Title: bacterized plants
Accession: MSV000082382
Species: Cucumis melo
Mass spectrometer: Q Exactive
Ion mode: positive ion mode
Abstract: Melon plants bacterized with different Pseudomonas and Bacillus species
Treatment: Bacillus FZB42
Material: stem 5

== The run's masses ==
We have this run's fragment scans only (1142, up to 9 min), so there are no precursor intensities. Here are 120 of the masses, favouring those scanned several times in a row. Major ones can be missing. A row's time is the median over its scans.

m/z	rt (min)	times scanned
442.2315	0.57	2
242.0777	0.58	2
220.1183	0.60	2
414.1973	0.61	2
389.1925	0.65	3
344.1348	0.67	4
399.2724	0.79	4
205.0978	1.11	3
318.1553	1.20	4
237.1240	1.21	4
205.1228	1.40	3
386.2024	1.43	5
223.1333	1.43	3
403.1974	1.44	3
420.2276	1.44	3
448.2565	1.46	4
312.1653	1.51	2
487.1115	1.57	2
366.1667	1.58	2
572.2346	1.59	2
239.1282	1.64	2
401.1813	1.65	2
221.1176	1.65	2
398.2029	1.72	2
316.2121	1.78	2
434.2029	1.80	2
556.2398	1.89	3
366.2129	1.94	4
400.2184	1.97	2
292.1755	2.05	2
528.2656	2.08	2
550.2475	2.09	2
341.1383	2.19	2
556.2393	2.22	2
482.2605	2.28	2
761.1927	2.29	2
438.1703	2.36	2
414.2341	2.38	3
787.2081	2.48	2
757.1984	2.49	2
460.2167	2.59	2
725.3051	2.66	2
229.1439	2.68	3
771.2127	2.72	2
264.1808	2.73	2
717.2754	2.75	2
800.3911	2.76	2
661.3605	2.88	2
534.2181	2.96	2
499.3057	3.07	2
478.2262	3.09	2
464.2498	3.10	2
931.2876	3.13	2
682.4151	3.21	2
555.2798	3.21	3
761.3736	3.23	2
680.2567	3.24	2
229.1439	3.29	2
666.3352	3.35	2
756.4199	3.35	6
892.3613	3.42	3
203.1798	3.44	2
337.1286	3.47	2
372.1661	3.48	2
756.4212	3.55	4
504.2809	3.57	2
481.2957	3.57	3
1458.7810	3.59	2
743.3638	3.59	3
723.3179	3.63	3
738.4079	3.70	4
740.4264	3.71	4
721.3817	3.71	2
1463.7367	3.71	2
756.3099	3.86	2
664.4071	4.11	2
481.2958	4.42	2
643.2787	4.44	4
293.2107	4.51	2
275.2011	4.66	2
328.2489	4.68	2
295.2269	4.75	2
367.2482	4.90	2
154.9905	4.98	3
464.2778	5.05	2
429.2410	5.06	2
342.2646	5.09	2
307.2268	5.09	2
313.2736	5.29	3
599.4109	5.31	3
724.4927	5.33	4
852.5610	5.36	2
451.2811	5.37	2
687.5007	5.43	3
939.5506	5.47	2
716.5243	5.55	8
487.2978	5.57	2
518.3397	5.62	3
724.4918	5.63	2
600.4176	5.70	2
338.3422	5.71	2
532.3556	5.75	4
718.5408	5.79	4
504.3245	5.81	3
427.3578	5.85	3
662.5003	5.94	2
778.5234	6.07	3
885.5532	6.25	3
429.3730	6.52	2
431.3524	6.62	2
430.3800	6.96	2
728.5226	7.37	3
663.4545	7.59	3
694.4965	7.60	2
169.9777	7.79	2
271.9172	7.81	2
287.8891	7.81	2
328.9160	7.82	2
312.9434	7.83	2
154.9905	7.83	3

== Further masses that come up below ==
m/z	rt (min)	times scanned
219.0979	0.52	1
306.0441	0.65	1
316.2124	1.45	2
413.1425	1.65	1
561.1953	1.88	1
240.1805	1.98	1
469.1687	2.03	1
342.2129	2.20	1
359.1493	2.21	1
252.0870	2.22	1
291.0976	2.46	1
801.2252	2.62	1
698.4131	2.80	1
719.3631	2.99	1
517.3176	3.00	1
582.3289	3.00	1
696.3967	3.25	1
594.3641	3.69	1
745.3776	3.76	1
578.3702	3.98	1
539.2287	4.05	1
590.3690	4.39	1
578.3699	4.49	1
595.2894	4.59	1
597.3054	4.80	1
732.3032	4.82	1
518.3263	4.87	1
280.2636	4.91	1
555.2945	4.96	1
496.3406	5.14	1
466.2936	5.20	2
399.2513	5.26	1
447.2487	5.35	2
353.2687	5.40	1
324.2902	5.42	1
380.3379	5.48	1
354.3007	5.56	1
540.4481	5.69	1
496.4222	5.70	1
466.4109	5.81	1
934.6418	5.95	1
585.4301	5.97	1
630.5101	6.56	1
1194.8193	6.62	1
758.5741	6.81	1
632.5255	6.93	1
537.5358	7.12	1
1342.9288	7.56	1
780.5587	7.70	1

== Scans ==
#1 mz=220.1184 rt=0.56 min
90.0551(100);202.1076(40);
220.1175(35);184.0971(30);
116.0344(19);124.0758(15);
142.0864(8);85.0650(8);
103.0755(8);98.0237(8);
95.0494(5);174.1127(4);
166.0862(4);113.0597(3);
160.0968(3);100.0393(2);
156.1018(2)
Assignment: The precursor loses H2O (water) to 202.1076, H4O2 (two waters) to 184.0971. pantothenic acid, C9H17NO5, [M+H]+, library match (level 2). SMILES CC(C)(CO)C(O)C(=O)NCCC(=O)O. Class: Organic oxygen compounds > Organooxygen compounds.

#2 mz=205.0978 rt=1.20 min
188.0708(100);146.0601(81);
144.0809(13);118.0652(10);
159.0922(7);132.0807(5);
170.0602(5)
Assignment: Assigned ions: 188.0708 C11H10NO2+, 159.0922 C10H11N2+, 146.0601 C9H8NO+, 144.0809 C10H10N+, 132.0807 C9H10N+, 118.0652 C8H8N+. Tryptophan, C11H12N2O2, [M+H]+, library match (level 2). SMILES NC(Cc1c[nH]c2ccccc12)C(=O)O Ambiguous: O=C(O)CNCc1c[nH]c2ccccc12 fits too. Compound class: Indoles and derivatives.

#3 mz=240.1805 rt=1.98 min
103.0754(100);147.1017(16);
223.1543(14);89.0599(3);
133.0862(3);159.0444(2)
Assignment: Fragment formulas: 223.1543 C10H23O5+, 147.1017 C7H15O3+, 103.0754 C5H11O2+. [M+NH4]+ of C10H22O5: Tetraglyme, COCCOCCOCCOCCOC. Confidence 0.97. Likely class: Organooxygen compounds.
Possible structures for C10H22O5 [M+NH4]+ (probability): Tetraglyme, COCCOCCOCCOCCOC, p=0.97 | not listed, p=0.03

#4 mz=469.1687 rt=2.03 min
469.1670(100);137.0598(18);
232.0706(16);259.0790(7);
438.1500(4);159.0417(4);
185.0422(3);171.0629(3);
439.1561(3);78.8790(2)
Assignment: Assigned ions: 259.0790 C9H16NaO7+, 185.0422 C6H10NaO5+, 159.0417 C8H8NaO2+, 137.0598 C8H9O2+. [M+Na]+ of C20H30O11; a weak lead is CCC(C)(O)C(O)C(=O)OCc1ccc(OC2OC(CO)C(O)C(O)C2O)c(OC)c1 or something close to it. Confidence 0.61.
Possible structures for C20H30O11 [M+Na]+ (probability): CCC(C)(O)C(O)C(=O)OCc1ccc(OC2OC(CO)C(O)C(O)C2O)c(OC)c1, p=0.46 | COC(=O)CCc1ccc(OC(CO)COC2OC(CO)C(O)C(O)C2O)c(OC)c1 (in silico), p=0.05 | not listed, p=0.49

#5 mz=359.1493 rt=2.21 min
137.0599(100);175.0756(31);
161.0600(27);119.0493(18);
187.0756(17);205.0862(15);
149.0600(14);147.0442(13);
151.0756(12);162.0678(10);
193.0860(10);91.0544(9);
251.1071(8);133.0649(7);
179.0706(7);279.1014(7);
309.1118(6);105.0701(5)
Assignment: Fragment formulas: 205.0862 C12H13O3+, 187.0756 C12H11O2+, 175.0756 C11H11O2+, 161.0600 C10H9O2+, 137.0599 C8H9O2+, 119.0493 C8H7O+. [M+H-H2O]+ of C20H24O7; best candidate, uncertain: COc1cc(C(O)C(CO)Oc2ccc(C=CCO)cc2OC)ccc1O. Confidence 0.59.
Possible structures for C20H24O7 [M+H-H2O]+ (probability): COc1cc(C(O)C(CO)Oc2ccc(C=CCO)cc2OC)ccc1O, p=0.59 | not listed, p=0.41

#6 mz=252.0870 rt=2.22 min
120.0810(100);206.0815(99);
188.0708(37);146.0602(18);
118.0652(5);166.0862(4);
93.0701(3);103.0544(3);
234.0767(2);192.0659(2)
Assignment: Precursor loses CH2O2 to 206.0815, CH2O2 + H2O to 188.0708. Fragments: 206.0815 C11H12NO3+, 188.0708 C11H10NO2+, 166.0862 C9H12NO2+, 146.0602 C9H8NO+, 120.0810 C8H10N+, 118.0652 C8H8N+. [M+H]+ of C12H13NO5, probably n-carboxyacetyl-d-phenylalanine, O=C(O)CC(=O)NC(Cc1ccccc1)C(=O)O. Confidence 0.75. Likely class: Carboxylic acids and derivatives.
Possible structures for C12H13NO5 [M+H]+ (probability): n-carboxyacetyl-d-phenylalanine, O=C(O)CC(=O)NC(Cc1ccccc1)C(=O)O, p=0.75 | not listed, p=0.25

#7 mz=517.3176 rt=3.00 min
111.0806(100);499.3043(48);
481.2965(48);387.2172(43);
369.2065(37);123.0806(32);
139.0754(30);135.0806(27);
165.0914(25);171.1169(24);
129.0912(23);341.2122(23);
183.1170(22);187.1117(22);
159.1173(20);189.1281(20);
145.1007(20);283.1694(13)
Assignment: Fragments: 499.3043 C30H43O6+, 481.2965 C30H41O5+, 387.2172 C23H31O5+, 369.2065 C23H29O4+, 123.0806 C8H11O+, 111.0806 C7H11O+. [M+H]+ of C30H44O7. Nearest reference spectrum Cucurbitacin D, CC(C)(O)C=CC(=O)C(C)(O)C1C(O)CC2(C)C3CC=C4C(CC(O)C(=O)C4(C)C)C3(C)C(=O)CC12C; the fit is partial, so an isomer is as likely. Belongs to Steroids and steroid derivatives.

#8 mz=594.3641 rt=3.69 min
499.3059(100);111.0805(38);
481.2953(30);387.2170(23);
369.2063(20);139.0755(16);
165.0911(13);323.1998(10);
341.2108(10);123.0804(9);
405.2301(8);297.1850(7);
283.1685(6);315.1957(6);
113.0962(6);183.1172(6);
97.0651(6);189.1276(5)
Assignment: Fragments: 499.3059 C30H43O6+, 481.2953 C30H41O5+, 387.2170 C23H31O5+, 111.0805 C7H11O+. [M+NH4]+ of C32H48O9; a weak lead is CC(=O)OC(C)(C)C=CC(=O)C(C)(O)C1C(O)CC2(C)C3C(O)C=C4C(CC(O)C(O)C4(C)C)C3(C)C(=O)CC12C or something close to it. Confidence 0.51. Likely class: Steroids and steroid derivatives.
Possible structures for C32H48O9 [M+NH4]+ (probability): CC(=O)OC(C)(C)C=CC(=O)C(C)(O)C1C(O)CC2(C)C3C(O)C=C4C(CC(O)C(O)C4(C)C)C3(C)C(=O)CC12C, p=0.34 | CC(=O)OC1C(C(C)(O)C(=O)C=CC(C)(C)O)C2(C)CC(=O)C3(C)C4CC(O)C(O)C(C)(C)C4=CCC3C2(C)C1O, p=0.05 | CC(=O)OC(C)(C)C=CC(=O)C(C)(O)C1C(O)CC2(C)C3CC=C(C(C)C)C(CC(=O)CO)C3(CO)C(=O)CC12C, p=0.04 | CC(=O)OC1C(O)C(C(C)(O)C(=O)C=CC(C)(C)O)C2(C)CC(=O)C3(C)C4CC(O)C(O)C(C)(C)C4=CCC3C12C, p=0.04 | not listed, p=0.53

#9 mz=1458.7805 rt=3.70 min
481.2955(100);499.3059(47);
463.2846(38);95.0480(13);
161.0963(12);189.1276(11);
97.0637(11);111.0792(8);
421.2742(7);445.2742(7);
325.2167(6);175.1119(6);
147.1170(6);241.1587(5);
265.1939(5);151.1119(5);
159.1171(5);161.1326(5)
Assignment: [2M+NH4]+ of C38H56O13; a weak lead is Cucurbitacin B 2-O-beta-D-glucoside, CC(=O)OC(C)(C)C=CC(=O)C(C)(O)C1C(O)CC2(C)C3CC=C4C(CC(OC5OC(CO)C(O)C(O)C5O)C(=O)C4(C)C)C3(C)C(=O)CC12C or something close to it. Confidence 0.69. Likely class: Steroids and steroid derivatives. Another ion of the same compound would help confirm this.

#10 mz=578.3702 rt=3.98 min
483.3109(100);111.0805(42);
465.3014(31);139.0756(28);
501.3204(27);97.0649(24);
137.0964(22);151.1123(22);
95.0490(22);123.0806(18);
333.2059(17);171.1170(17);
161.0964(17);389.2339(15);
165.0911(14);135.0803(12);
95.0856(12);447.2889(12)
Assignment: Fragments: 483.3109 C30H43O5+, 465.3014 C30H41O4+, 111.0805 C7H11O+. Tentative: Cucurbitacin q1 (C32H48O8, [M+NH4]+), CC(C)(C=CC(=O)C(C)(O)C1C(O)CC2(C)C3CC=C4C(CC(O)C(O)C4(C)C)C3(C)C(=O)CC12C)OC(C)=O, or a close isomer. Compound class: Steroids and steroid derivatives.

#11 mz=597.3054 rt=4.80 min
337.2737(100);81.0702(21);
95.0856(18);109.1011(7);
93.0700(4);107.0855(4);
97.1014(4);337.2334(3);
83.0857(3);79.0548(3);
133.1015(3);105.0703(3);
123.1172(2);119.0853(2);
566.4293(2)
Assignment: Peaks explained: 337.2737 C21H37O3+, 81.0702 C6H9+. A weak lead: LPI 18:2, C27H49O12P, [M+H]+. Confidence 0.66.

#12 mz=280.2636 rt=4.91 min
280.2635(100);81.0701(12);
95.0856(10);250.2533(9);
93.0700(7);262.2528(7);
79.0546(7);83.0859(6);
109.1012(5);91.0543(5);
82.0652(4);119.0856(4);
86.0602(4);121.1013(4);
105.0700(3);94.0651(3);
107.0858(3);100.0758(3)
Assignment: Precursor loses H2O to 262.2528, CH2O to 250.2533. Assigned product ions: 250.2533 C17H32N+, 95.0856 C7H11+, 81.0701 C6H9+. A weak lead: SPB 18:2;O2, C18H35NO2, [M+H-H2O]+. Confidence 0.61.

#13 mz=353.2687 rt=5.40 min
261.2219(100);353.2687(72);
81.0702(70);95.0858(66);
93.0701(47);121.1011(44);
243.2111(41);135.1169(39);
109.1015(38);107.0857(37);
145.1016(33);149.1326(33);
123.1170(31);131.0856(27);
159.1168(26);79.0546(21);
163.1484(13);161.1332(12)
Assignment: Fragment formulas: 261.2219 C18H29O+, 95.0858 C7H11+, 81.0702 C6H9+. A weak lead: MG 18:3, C21H36O4, [M+H]+. Confidence 0.57.

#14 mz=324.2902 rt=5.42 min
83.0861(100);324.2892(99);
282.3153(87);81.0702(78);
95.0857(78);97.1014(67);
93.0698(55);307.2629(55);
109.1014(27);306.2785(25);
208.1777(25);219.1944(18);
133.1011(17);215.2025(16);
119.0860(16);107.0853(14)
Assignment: Precursor loses NH3 to 307.2629, H2O to 306.2785. Fragment formulas: 83.0861 C6H11+, 81.0702 C6H9+. Likely the lipid NAE 18:2 (C20H37NO2, [M+H]+). Confidence 0.76.

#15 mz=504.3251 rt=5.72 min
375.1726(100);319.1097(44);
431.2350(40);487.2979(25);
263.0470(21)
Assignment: Precursor loses NH3 to 487.2979. Assigned ions: 487.2979 C29H44O4P+, 431.2350 C25H36O4P+, 375.1726 C21H28O4P+, 319.1097 C17H20O4P+, 263.0470 C13H12O4P+. [M+NH4]+ of C29H43O4P; best candidate, uncertain: CC(C)(C)c1cc2c(c(C(C)(C)C)c1)OP(=O)(O)Oc1c(cc(C(C)(C)C)cc1C(C)(C)C)C2. Confidence 0.63.
Possible structures for C29H43O4P [M+NH4]+ (probability): CC(C)(C)c1cc2c(c(C(C)(C)C)c1)OP(=O)(O)Oc1c(cc(C(C)(C)C)cc1C(C)(C)C)C2, p=0.63 | not listed, p=0.37

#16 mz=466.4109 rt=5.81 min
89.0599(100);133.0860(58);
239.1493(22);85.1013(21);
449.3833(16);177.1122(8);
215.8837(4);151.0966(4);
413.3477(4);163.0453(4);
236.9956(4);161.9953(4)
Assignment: Precursor loses NH3 to 449.3833. Fragments: 449.3833 C25H53O6+, 239.1493 C10H23O6+, 85.1013 C6H13+. [M+NH4]+ of C25H52O6; a weak lead is CCCCCCCCCCCCCCCOCCOCCOCCOCCOCCO or something close to it. Confidence 0.52. Likely class: Organooxygen compounds.

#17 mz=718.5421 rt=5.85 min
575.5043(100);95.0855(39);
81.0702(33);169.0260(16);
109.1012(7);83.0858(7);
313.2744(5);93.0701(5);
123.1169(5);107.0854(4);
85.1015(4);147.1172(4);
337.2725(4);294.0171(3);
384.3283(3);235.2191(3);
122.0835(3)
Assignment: Assigned ions: 575.5043 C37H67O4+, 95.0855 C7H11+. [M+NH4]+ of C39H73O8P; a weak lead is 1-palmitoyl-2-linoleoyl-glycero-3-phosphoethanol, CCCCCC=CCC=CCCCCCCCC(=O)OC(COC(=O)CCCCCCCCCCCCCCC)COP(=O)(O)OCC or something close to it. Confidence 0.65. Likely class: Glycerophospholipids.

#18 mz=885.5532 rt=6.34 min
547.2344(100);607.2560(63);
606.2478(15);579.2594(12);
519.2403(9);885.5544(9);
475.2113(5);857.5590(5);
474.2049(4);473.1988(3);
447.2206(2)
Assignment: Fragments: 607.2560 C35H35N4O6+, 579.2594 C34H35N4O5+, 547.2344 C33H31N4O4+. [M+H]+ of C55H72N4O6; a weak lead is Pheophytin-b, C=Cc1c(C)c2cc3nc(c4c5[nH]c(cc6nc(cc1[nH]2)C(C=O)=C6CC)c(C)c5C(=O)C4C(=O)OC)C(CCC(=O)OCC=C(C)CCCC(C)CCCC(C)CCCC(C)C)C3C or something close to it. Confidence 0.66. Likely class: Tetrapyrroles and derivatives.

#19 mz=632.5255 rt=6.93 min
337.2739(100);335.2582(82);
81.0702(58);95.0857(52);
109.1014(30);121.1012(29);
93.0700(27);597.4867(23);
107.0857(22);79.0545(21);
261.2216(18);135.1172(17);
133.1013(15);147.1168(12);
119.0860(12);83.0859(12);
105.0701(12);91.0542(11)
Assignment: Fragments: 337.2739 C21H37O3+, 335.2582 C21H35O3+. The fragments point to diacylglycerol: DG 18:2_18:3, C39H66O5, [M+NH4]+.

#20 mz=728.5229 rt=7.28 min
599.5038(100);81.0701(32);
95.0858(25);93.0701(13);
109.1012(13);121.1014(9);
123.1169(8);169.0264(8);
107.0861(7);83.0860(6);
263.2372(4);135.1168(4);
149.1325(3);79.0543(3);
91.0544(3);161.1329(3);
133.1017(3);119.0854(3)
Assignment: Peaks explained: 599.5038 C39H67O4+, 95.0858 C7H11+, 93.0701 C7H9+, 81.0701 C6H9+. [M+NH4]+ of C40H71O8P; probably CCCCCC=CCC=CCCCCCCCC(=O)OCC(COP(=O)(O)OC)OC(=O)CCCCCCCC=CCC=CCCCCC or a near isomer. Confidence 0.74. Likely class: Glycerophospholipids.

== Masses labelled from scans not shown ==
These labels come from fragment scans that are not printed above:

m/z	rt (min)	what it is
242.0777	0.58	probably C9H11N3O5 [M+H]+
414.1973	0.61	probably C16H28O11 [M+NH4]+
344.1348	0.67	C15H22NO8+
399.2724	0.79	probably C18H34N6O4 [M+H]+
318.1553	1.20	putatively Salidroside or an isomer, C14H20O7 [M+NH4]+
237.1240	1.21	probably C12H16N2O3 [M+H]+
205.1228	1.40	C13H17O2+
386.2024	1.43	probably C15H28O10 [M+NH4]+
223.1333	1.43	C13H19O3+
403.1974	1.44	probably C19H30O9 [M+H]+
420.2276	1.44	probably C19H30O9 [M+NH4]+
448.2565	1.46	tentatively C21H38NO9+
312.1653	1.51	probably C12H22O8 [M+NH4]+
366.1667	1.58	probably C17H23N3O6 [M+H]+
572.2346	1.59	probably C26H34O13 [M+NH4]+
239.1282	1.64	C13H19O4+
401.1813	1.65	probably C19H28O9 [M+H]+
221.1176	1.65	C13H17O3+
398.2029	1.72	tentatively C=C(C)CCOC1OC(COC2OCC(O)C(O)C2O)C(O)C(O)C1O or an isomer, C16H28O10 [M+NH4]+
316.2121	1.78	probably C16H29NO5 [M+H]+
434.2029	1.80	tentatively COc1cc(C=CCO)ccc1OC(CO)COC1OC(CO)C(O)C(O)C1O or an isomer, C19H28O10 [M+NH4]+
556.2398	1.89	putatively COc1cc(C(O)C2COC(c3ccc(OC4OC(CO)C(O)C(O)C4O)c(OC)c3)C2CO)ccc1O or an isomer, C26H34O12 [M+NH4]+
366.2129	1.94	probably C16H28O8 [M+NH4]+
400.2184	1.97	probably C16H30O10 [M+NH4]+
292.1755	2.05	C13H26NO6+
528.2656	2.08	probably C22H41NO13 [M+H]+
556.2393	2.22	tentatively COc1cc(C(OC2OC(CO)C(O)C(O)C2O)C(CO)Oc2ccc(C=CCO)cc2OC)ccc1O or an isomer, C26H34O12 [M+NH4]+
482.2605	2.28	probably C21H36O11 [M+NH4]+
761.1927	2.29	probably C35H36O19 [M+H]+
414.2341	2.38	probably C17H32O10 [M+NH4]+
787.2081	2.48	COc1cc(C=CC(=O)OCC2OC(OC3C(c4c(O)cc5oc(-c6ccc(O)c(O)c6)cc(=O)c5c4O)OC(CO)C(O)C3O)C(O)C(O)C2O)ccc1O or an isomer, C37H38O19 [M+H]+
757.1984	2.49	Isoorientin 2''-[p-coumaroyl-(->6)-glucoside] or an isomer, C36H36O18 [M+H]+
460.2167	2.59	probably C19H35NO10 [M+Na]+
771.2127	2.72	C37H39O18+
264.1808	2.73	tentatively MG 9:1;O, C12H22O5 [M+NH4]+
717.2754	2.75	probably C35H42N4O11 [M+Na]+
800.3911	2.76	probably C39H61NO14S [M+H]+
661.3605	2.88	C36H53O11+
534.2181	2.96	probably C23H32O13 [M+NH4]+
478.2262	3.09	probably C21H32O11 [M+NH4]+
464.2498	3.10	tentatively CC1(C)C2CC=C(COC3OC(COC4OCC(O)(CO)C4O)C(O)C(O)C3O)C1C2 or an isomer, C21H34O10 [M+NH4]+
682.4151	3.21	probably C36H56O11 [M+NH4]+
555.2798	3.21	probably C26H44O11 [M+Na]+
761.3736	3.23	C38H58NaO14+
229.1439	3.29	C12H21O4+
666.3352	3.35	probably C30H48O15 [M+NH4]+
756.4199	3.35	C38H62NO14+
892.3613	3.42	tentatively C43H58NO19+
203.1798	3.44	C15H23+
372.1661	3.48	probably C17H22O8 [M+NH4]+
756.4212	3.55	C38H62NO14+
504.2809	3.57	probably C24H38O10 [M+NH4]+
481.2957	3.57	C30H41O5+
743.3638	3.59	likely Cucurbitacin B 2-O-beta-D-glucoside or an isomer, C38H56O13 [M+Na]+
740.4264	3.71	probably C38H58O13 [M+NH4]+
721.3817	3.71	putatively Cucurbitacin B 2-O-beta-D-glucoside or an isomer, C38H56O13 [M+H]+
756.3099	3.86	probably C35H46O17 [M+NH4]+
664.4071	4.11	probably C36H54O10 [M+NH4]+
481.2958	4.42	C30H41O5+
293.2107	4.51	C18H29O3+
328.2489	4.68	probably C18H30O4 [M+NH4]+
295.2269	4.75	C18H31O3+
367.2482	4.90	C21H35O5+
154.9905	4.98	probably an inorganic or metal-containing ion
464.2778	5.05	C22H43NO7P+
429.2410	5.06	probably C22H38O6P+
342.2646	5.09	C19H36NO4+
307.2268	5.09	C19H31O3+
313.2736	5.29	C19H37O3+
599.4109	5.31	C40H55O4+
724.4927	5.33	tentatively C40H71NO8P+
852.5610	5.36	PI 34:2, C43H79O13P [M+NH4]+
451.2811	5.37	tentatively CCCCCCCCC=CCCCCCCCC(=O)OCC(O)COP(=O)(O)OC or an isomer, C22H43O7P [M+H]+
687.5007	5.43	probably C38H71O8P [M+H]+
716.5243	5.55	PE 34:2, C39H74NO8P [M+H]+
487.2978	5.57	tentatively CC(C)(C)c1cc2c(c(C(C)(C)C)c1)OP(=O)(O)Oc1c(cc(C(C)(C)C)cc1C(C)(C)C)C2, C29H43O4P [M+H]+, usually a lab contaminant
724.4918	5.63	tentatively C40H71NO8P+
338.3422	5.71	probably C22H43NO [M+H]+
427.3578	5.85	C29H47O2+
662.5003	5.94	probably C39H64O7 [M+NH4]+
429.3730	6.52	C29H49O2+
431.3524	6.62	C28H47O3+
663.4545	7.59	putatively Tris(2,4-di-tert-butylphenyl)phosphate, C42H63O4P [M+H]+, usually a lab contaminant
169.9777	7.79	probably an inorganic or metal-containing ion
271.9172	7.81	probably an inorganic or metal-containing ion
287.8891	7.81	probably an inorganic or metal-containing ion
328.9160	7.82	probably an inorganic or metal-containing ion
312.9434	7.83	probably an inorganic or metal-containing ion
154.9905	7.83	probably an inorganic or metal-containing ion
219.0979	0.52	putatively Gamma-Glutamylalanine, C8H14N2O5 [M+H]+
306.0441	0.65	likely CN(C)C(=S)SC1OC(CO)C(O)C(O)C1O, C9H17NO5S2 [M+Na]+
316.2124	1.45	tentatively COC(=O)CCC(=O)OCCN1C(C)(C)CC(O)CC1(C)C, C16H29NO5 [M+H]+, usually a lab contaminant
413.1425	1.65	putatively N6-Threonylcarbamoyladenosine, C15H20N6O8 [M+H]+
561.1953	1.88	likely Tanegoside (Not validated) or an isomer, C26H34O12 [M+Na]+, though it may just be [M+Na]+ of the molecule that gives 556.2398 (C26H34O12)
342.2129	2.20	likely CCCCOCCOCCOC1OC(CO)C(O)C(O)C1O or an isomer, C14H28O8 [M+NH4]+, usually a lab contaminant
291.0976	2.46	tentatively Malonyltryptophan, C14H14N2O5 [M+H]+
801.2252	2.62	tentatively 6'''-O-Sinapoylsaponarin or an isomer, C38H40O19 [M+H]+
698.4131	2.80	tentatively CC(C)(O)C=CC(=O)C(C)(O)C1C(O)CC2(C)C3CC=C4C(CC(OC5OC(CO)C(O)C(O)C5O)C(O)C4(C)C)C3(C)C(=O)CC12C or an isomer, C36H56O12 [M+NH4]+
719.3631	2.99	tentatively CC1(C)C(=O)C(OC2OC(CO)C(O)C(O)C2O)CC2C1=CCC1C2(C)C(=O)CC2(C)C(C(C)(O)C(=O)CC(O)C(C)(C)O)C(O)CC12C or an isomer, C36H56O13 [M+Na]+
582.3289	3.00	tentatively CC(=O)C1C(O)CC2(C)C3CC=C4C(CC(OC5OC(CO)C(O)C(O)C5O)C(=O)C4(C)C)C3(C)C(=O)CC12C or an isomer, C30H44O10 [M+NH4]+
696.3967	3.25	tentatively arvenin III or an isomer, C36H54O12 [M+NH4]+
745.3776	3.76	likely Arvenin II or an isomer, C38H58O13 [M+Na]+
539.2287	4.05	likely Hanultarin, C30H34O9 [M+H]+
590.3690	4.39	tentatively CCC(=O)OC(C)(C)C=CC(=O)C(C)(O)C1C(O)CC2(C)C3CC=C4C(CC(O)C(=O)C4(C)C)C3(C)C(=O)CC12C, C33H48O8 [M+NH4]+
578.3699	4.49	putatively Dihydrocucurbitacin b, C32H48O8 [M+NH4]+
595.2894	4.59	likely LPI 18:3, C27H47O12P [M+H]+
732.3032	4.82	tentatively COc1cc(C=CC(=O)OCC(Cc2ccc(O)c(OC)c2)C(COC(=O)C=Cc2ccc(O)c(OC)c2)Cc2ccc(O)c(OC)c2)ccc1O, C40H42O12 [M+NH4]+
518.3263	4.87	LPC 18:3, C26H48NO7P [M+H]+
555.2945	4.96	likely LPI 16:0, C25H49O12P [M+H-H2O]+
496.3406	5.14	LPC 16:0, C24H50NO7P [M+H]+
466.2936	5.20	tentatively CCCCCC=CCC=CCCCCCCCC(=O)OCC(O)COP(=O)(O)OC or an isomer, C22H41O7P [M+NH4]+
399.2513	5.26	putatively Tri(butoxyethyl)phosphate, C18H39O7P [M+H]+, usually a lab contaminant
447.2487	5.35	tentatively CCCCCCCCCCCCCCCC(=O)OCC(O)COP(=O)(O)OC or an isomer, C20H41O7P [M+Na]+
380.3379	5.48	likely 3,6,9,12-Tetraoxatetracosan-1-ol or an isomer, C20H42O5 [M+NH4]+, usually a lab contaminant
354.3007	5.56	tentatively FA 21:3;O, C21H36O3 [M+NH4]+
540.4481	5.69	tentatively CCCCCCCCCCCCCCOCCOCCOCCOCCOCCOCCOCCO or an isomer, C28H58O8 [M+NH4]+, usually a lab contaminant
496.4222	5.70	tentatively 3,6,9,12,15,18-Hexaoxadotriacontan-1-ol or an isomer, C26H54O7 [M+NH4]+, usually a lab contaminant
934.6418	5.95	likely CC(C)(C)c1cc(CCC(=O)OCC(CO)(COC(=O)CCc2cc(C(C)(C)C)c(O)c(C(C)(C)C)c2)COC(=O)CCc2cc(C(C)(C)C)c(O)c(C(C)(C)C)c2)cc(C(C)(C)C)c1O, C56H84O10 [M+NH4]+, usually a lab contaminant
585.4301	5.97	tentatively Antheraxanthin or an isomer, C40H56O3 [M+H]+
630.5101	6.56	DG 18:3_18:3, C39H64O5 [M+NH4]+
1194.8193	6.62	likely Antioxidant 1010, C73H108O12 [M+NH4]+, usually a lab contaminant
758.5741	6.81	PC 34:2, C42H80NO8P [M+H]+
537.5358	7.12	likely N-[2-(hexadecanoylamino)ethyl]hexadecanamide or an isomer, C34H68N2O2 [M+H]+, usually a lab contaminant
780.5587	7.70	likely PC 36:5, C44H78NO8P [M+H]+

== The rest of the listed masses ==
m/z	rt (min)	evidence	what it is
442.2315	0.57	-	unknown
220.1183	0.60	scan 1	putatively pantothenic acid, C9H17NO5 [M+H]+
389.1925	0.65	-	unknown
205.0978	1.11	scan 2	putatively Tryptophan or an isomer, C11H12N2O2 [M+H]+
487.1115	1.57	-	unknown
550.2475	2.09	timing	probably [M+Na]+ of the molecule that gives 528.2656 (C22H41NO13)
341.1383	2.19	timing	probably [M+H-2H2O]+ of the molecule that gives 359.1493 (tentatively COc1cc(C(O)C(CO)Oc2ccc(C=CCO)cc2OC)ccc1O)
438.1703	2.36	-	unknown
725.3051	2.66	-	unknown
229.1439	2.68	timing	probably [M+H-H2O]+ of the molecule that gives 264.1808 (tentatively MG 9:1;O)
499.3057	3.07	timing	probably [M+H-H2O]+ of the molecule that gives 517.3176 (tentatively Cucurbitacin D or an isomer)
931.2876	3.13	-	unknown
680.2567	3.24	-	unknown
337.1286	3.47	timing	probably [M+H-H2O]+ of the molecule that gives 372.1661 (C17H22O8)
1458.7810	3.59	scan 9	tentatively Cucurbitacin B 2-O-beta-D-glucoside or an isomer, C38H56O13 [2M+NH4]+
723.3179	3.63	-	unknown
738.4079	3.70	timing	probably [M+NH4]+ of the molecule that gives 721.3817 (putatively Cucurbitacin B 2-O-beta-D-glucoside or an isomer)
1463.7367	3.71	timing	probably [2M+Na]+ of the molecule that gives 721.3817 (putatively Cucurbitacin B 2-O-beta-D-glucoside or an isomer)
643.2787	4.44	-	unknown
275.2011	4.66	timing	probably [M+H-2H2O]+ of the molecule that gives 328.2489 (C18H30O4)
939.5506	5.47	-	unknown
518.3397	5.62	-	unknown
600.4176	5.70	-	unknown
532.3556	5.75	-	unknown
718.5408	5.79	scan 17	tentatively 1-palmitoyl-2-linoleoyl-glycero-3-phosphoethanol or an isomer, C39H73O8P [M+NH4]+
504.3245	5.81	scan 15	tentatively CC(C)(C)c1cc2c(c(C(C)(C)C)c1)OP(=O)(O)Oc1c(cc(C(C)(C)C)cc1C(C)(C)C)C2, C29H43O4P [M+NH4]+, usually a lab contaminant
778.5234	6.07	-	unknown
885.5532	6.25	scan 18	tentatively Pheophytin-b or an isomer, C55H72N4O6 [M+H]+
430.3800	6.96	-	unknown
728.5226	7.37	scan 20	likely CCCCCC=CCC=CCCCCCCCC(=O)OCC(COP(=O)(O)OC)OC(=O)CCCCCCCC=CCC=CCCCCC or an isomer, C40H71O8P [M+NH4]+
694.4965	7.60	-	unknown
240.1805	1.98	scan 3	Tetraglyme, C10H22O5 [M+NH4]+, usually a lab contaminant
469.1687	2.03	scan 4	tentatively CCC(C)(O)C(O)C(=O)OCc1ccc(OC2OC(CO)C(O)C(O)C2O)c(OC)c1 or an isomer, C20H30O11 [M+Na]+
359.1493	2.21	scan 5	tentatively COc1cc(C(O)C(CO)Oc2ccc(C=CCO)cc2OC)ccc1O, C20H24O7 [M+H-H2O]+
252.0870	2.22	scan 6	likely n-carboxyacetyl-d-phenylalanine, C12H13NO5 [M+H]+
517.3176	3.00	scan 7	tentatively Cucurbitacin D or an isomer, C30H44O7 [M+H]+
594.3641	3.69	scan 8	tentatively CC(=O)OC(C)(C)C=CC(=O)C(C)(O)C1C(O)CC2(C)C3C(O)C=C4C(CC(O)C(O)C4(C)C)C3(C)C(=O)CC12C or an isomer, C32H48O9 [M+NH4]+
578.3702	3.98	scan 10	tentatively Cucurbitacin q1 or an isomer, C32H48O8 [M+NH4]+
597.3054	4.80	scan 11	tentatively LPI 18:2, C27H49O12P [M+H]+
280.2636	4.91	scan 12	tentatively SPB 18:2;O2, C18H35NO2 [M+H-H2O]+
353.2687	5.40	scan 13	tentatively MG 18:3, C21H36O4 [M+H]+
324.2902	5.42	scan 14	likely NAE 18:2, C20H37NO2 [M+H]+
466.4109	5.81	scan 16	tentatively CCCCCCCCCCCCCCCOCCOCCOCCOCCOCCO or an isomer, C25H52O6 [M+NH4]+, usually a lab contaminant
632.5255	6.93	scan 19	DG 18:2_18:3, C39H66O5 [M+NH4]+
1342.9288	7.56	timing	probably [2M+NH4]+ of the molecule that gives 663.4545 (putatively Tris(2,4-di-tert-butylphenyl)phosphate), usually a lab contaminant

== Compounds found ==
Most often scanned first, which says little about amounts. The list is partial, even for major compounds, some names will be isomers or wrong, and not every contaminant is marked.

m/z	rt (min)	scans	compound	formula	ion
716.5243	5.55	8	PE 34:2	C39H74NO8P	[M+H]+
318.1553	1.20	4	putatively Salidroside or an isomer	C14H20O7	[M+NH4]+
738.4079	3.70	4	putatively Cucurbitacin B 2-O-beta-D-glucoside or an isomer	C38H56O13	probably [M+NH4]+
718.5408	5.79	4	tentatively 1-palmitoyl-2-linoleoyl-glycero-3-phosphoethanol or an isomer	C39H73O8P	[M+NH4]+
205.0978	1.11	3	putatively Tryptophan or an isomer	C11H12N2O2	[M+H]+
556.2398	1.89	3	putatively COc1cc(C(O)C2COC(c3ccc(OC4OC(CO)C(O)C(O)C4O)c(OC)c3)C2CO)ccc1O or an isomer	C26H34O12	[M+NH4]+
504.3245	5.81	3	tentatively CC(C)(C)c1cc2c(c(C(C)(C)C)c1)OP(=O)(O)Oc1c(cc(C(C)(C)C)cc1C(C)(C)C)C2, usually a lab contaminant	C29H43O4P	[M+NH4]+
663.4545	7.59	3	putatively Tris(2,4-di-tert-butylphenyl)phosphate, usually a lab contaminant	C42H63O4P	[M+H]+
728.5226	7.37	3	likely CCCCCC=CCC=CCCCCCCCC(=O)OCC(COP(=O)(O)OC)OC(=O)CCCCCCCC=CCC=CCCCCC or an isomer	C40H71O8P	[M+NH4]+
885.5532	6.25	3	tentatively Pheophytin-b or an isomer	C55H72N4O6	[M+H]+
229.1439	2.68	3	tentatively MG 9:1;O	C12H22O5	probably [M+H-H2O]+
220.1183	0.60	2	putatively pantothenic acid	C9H17NO5	[M+H]+
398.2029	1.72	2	tentatively C=C(C)CCOC1OC(COC2OCC(O)C(O)C2O)C(O)C(O)C1O or an isomer	C16H28O10	[M+NH4]+
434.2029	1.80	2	tentatively COc1cc(C=CCO)ccc1OC(CO)COC1OC(CO)C(O)C(O)C1O or an isomer	C19H28O10	[M+NH4]+
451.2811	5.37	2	tentatively CCCCCCCCC=CCCCCCCCC(=O)OCC(O)COP(=O)(O)OC or an isomer	C22H43O7P	[M+H]+
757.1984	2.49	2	Isoorientin 2''-[p-coumaroyl-(->6)-glucoside] or an isomer	C36H36O18	[M+H]+
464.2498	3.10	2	tentatively CC1(C)C2CC=C(COC3OC(COC4OCC(O)(CO)C4O)C(O)C(O)C3O)C1C2 or an isomer	C21H34O10	[M+NH4]+
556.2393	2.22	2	tentatively COc1cc(C(OC2OC(CO)C(O)C(O)C2O)C(CO)Oc2ccc(C=CCO)cc2OC)ccc1O or an isomer	C26H34O12	[M+NH4]+
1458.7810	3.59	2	tentatively Cucurbitacin B 2-O-beta-D-glucoside or an isomer	C38H56O13	[2M+NH4]+
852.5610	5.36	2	PI 34:2	C43H79O13P	[M+NH4]+
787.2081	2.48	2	COc1cc(C=CC(=O)OCC2OC(OC3C(c4c(O)cc5oc(-c6ccc(O)c(O)c6)cc(=O)c5c4O)OC(CO)C(O)C3O)C(O)C(O)C2O)ccc1O or an isomer	C37H38O19	[M+H]+
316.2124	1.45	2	tentatively COC(=O)CCC(=O)OCCN1C(C)(C)CC(O)CC1(C)C, usually a lab contaminant	C16H29NO5	[M+H]+
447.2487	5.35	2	tentatively CCCCCCCCCCCCCCCC(=O)OCC(O)COP(=O)(O)OC or an isomer	C20H41O7P	[M+Na]+
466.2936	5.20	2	tentatively CCCCCC=CCC=CCCCCCCCC(=O)OCC(O)COP(=O)(O)OC or an isomer	C22H41O7P	[M+NH4]+
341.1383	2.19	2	tentatively COc1cc(C(O)C(CO)Oc2ccc(C=CCO)cc2OC)ccc1O	C20H24O7	probably [M+H-2H2O]+
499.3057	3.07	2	tentatively Cucurbitacin D or an isomer	C30H44O7	probably [M+H-H2O]+
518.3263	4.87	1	LPC 18:3	C26H48NO7P	[M+H]+
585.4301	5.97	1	tentatively Antheraxanthin or an isomer	C40H56O3	[M+H]+
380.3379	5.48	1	likely 3,6,9,12-Tetraoxatetracosan-1-ol or an isomer, usually a lab contaminant	C20H42O5	[M+NH4]+
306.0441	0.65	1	likely CN(C)C(=S)SC1OC(CO)C(O)C(O)C1O	C9H17NO5S2	[M+Na]+
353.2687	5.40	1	tentatively MG 18:3	C21H36O4	[M+H]+
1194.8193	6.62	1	likely Antioxidant 1010, usually a lab contaminant	C73H108O12	[M+NH4]+
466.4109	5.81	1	tentatively CCCCCCCCCCCCCCCOCCOCCOCCOCCOCCO or an isomer, usually a lab contaminant	C25H52O6	[M+NH4]+
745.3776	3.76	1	likely Arvenin II or an isomer	C38H58O13	[M+Na]+
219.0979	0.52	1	putatively Gamma-Glutamylalanine	C8H14N2O5	[M+H]+
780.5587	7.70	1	likely PC 36:5	C44H78NO8P	[M+H]+
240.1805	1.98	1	Tetraglyme, usually a lab contaminant	C10H22O5	[M+NH4]+
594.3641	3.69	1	tentatively CC(=O)OC(C)(C)C=CC(=O)C(C)(O)C1C(O)CC2(C)C3C(O)C=C4C(CC(O)C(O)C4(C)C)C3(C)C(=O)CC12C or an isomer	C32H48O9	[M+NH4]+
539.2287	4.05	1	likely Hanultarin	C30H34O9	[M+H]+
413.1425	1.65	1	putatively N6-Threonylcarbamoyladenosine	C15H20N6O8	[M+H]+
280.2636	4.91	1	tentatively SPB 18:2;O2	C18H35NO2	[M+H-H2O]+
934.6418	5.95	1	likely CC(C)(C)c1cc(CCC(=O)OCC(CO)(COC(=O)CCc2cc(C(C)(C)C)c(O)c(C(C)(C)C)c2)COC(=O)CCc2cc(C(C)(C)C)c(O)c(C(C)(C)C)c2)cc(C(C)(C)C)c1O, usually a lab contaminant	C56H84O10	[M+NH4]+
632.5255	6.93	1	DG 18:2_18:3	C39H66O5	[M+NH4]+
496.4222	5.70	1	tentatively 3,6,9,12,15,18-Hexaoxadotriacontan-1-ol or an isomer, usually a lab contaminant	C26H54O7	[M+NH4]+
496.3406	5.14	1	LPC 16:0	C24H50NO7P	[M+H]+
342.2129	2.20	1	likely CCCCOCCOCCOC1OC(CO)C(O)C(O)C1O or an isomer, usually a lab contaminant	C14H28O8	[M+NH4]+
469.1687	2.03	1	tentatively CCC(C)(O)C(O)C(=O)OCc1ccc(OC2OC(CO)C(O)C(O)C2O)c(OC)c1 or an isomer	C20H30O11	[M+Na]+
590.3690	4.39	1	tentatively CCC(=O)OC(C)(C)C=CC(=O)C(C)(O)C1C(O)CC2(C)C3CC=C4C(CC(O)C(=O)C4(C)C)C3(C)C(=O)CC12C	C33H48O8	[M+NH4]+
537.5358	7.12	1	likely N-[2-(hexadecanoylamino)ethyl]hexadecanamide or an isomer, usually a lab contaminant	C34H68N2O2	[M+H]+
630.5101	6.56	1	DG 18:3_18:3	C39H64O5	[M+NH4]+
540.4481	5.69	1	tentatively CCCCCCCCCCCCCCOCCOCCOCCOCCOCCOCCOCCO or an isomer, usually a lab contaminant	C28H58O8	[M+NH4]+
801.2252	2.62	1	tentatively 6'''-O-Sinapoylsaponarin or an isomer	C38H40O19	[M+H]+
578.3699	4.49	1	putatively Dihydrocucurbitacin b	C32H48O8	[M+NH4]+
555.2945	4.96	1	likely LPI 16:0	C25H49O12P	[M+H-H2O]+
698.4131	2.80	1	tentatively CC(C)(O)C=CC(=O)C(C)(O)C1C(O)CC2(C)C3CC=C4C(CC(OC5OC(CO)C(O)C(O)C5O)C(O)C4(C)C)C3(C)C(=O)CC12C or an isomer	C36H56O12	[M+NH4]+
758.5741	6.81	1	PC 34:2	C42H80NO8P	[M+H]+
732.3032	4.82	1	tentatively COc1cc(C=CC(=O)OCC(Cc2ccc(O)c(OC)c2)C(COC(=O)C=Cc2ccc(O)c(OC)c2)Cc2ccc(O)c(OC)c2)ccc1O	C40H42O12	[M+NH4]+
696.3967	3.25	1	tentatively arvenin III or an isomer	C36H54O12	[M+NH4]+
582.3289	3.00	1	tentatively CC(=O)C1C(O)CC2(C)C3CC=C4C(CC(OC5OC(CO)C(O)C(O)C5O)C(=O)C4(C)C)C3(C)C(=O)CC12C or an isomer	C30H44O10	[M+NH4]+
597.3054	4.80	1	tentatively LPI 18:2	C27H49O12P	[M+H]+
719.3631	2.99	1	tentatively CC1(C)C(=O)C(OC2OC(CO)C(O)C(O)C2O)CC2C1=CCC1C2(C)C(=O)CC2(C)C(C(C)(O)C(=O)CC(O)C(C)(C)O)C(O)CC12C or an isomer	C36H56O13	[M+Na]+
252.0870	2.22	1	likely n-carboxyacetyl-d-phenylalanine	C12H13NO5	[M+H]+
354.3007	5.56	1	tentatively FA 21:3;O	C21H36O3	[M+NH4]+
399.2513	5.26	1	putatively Tri(butoxyethyl)phosphate, usually a lab contaminant	C18H39O7P	[M+H]+
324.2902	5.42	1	likely NAE 18:2	C20H37NO2	[M+H]+
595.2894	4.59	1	likely LPI 18:3	C27H47O12P	[M+H]+
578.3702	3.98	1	tentatively Cucurbitacin q1 or an isomer	C32H48O8	[M+NH4]+
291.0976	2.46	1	tentatively Malonyltryptophan	C14H14N2O5	[M+H]+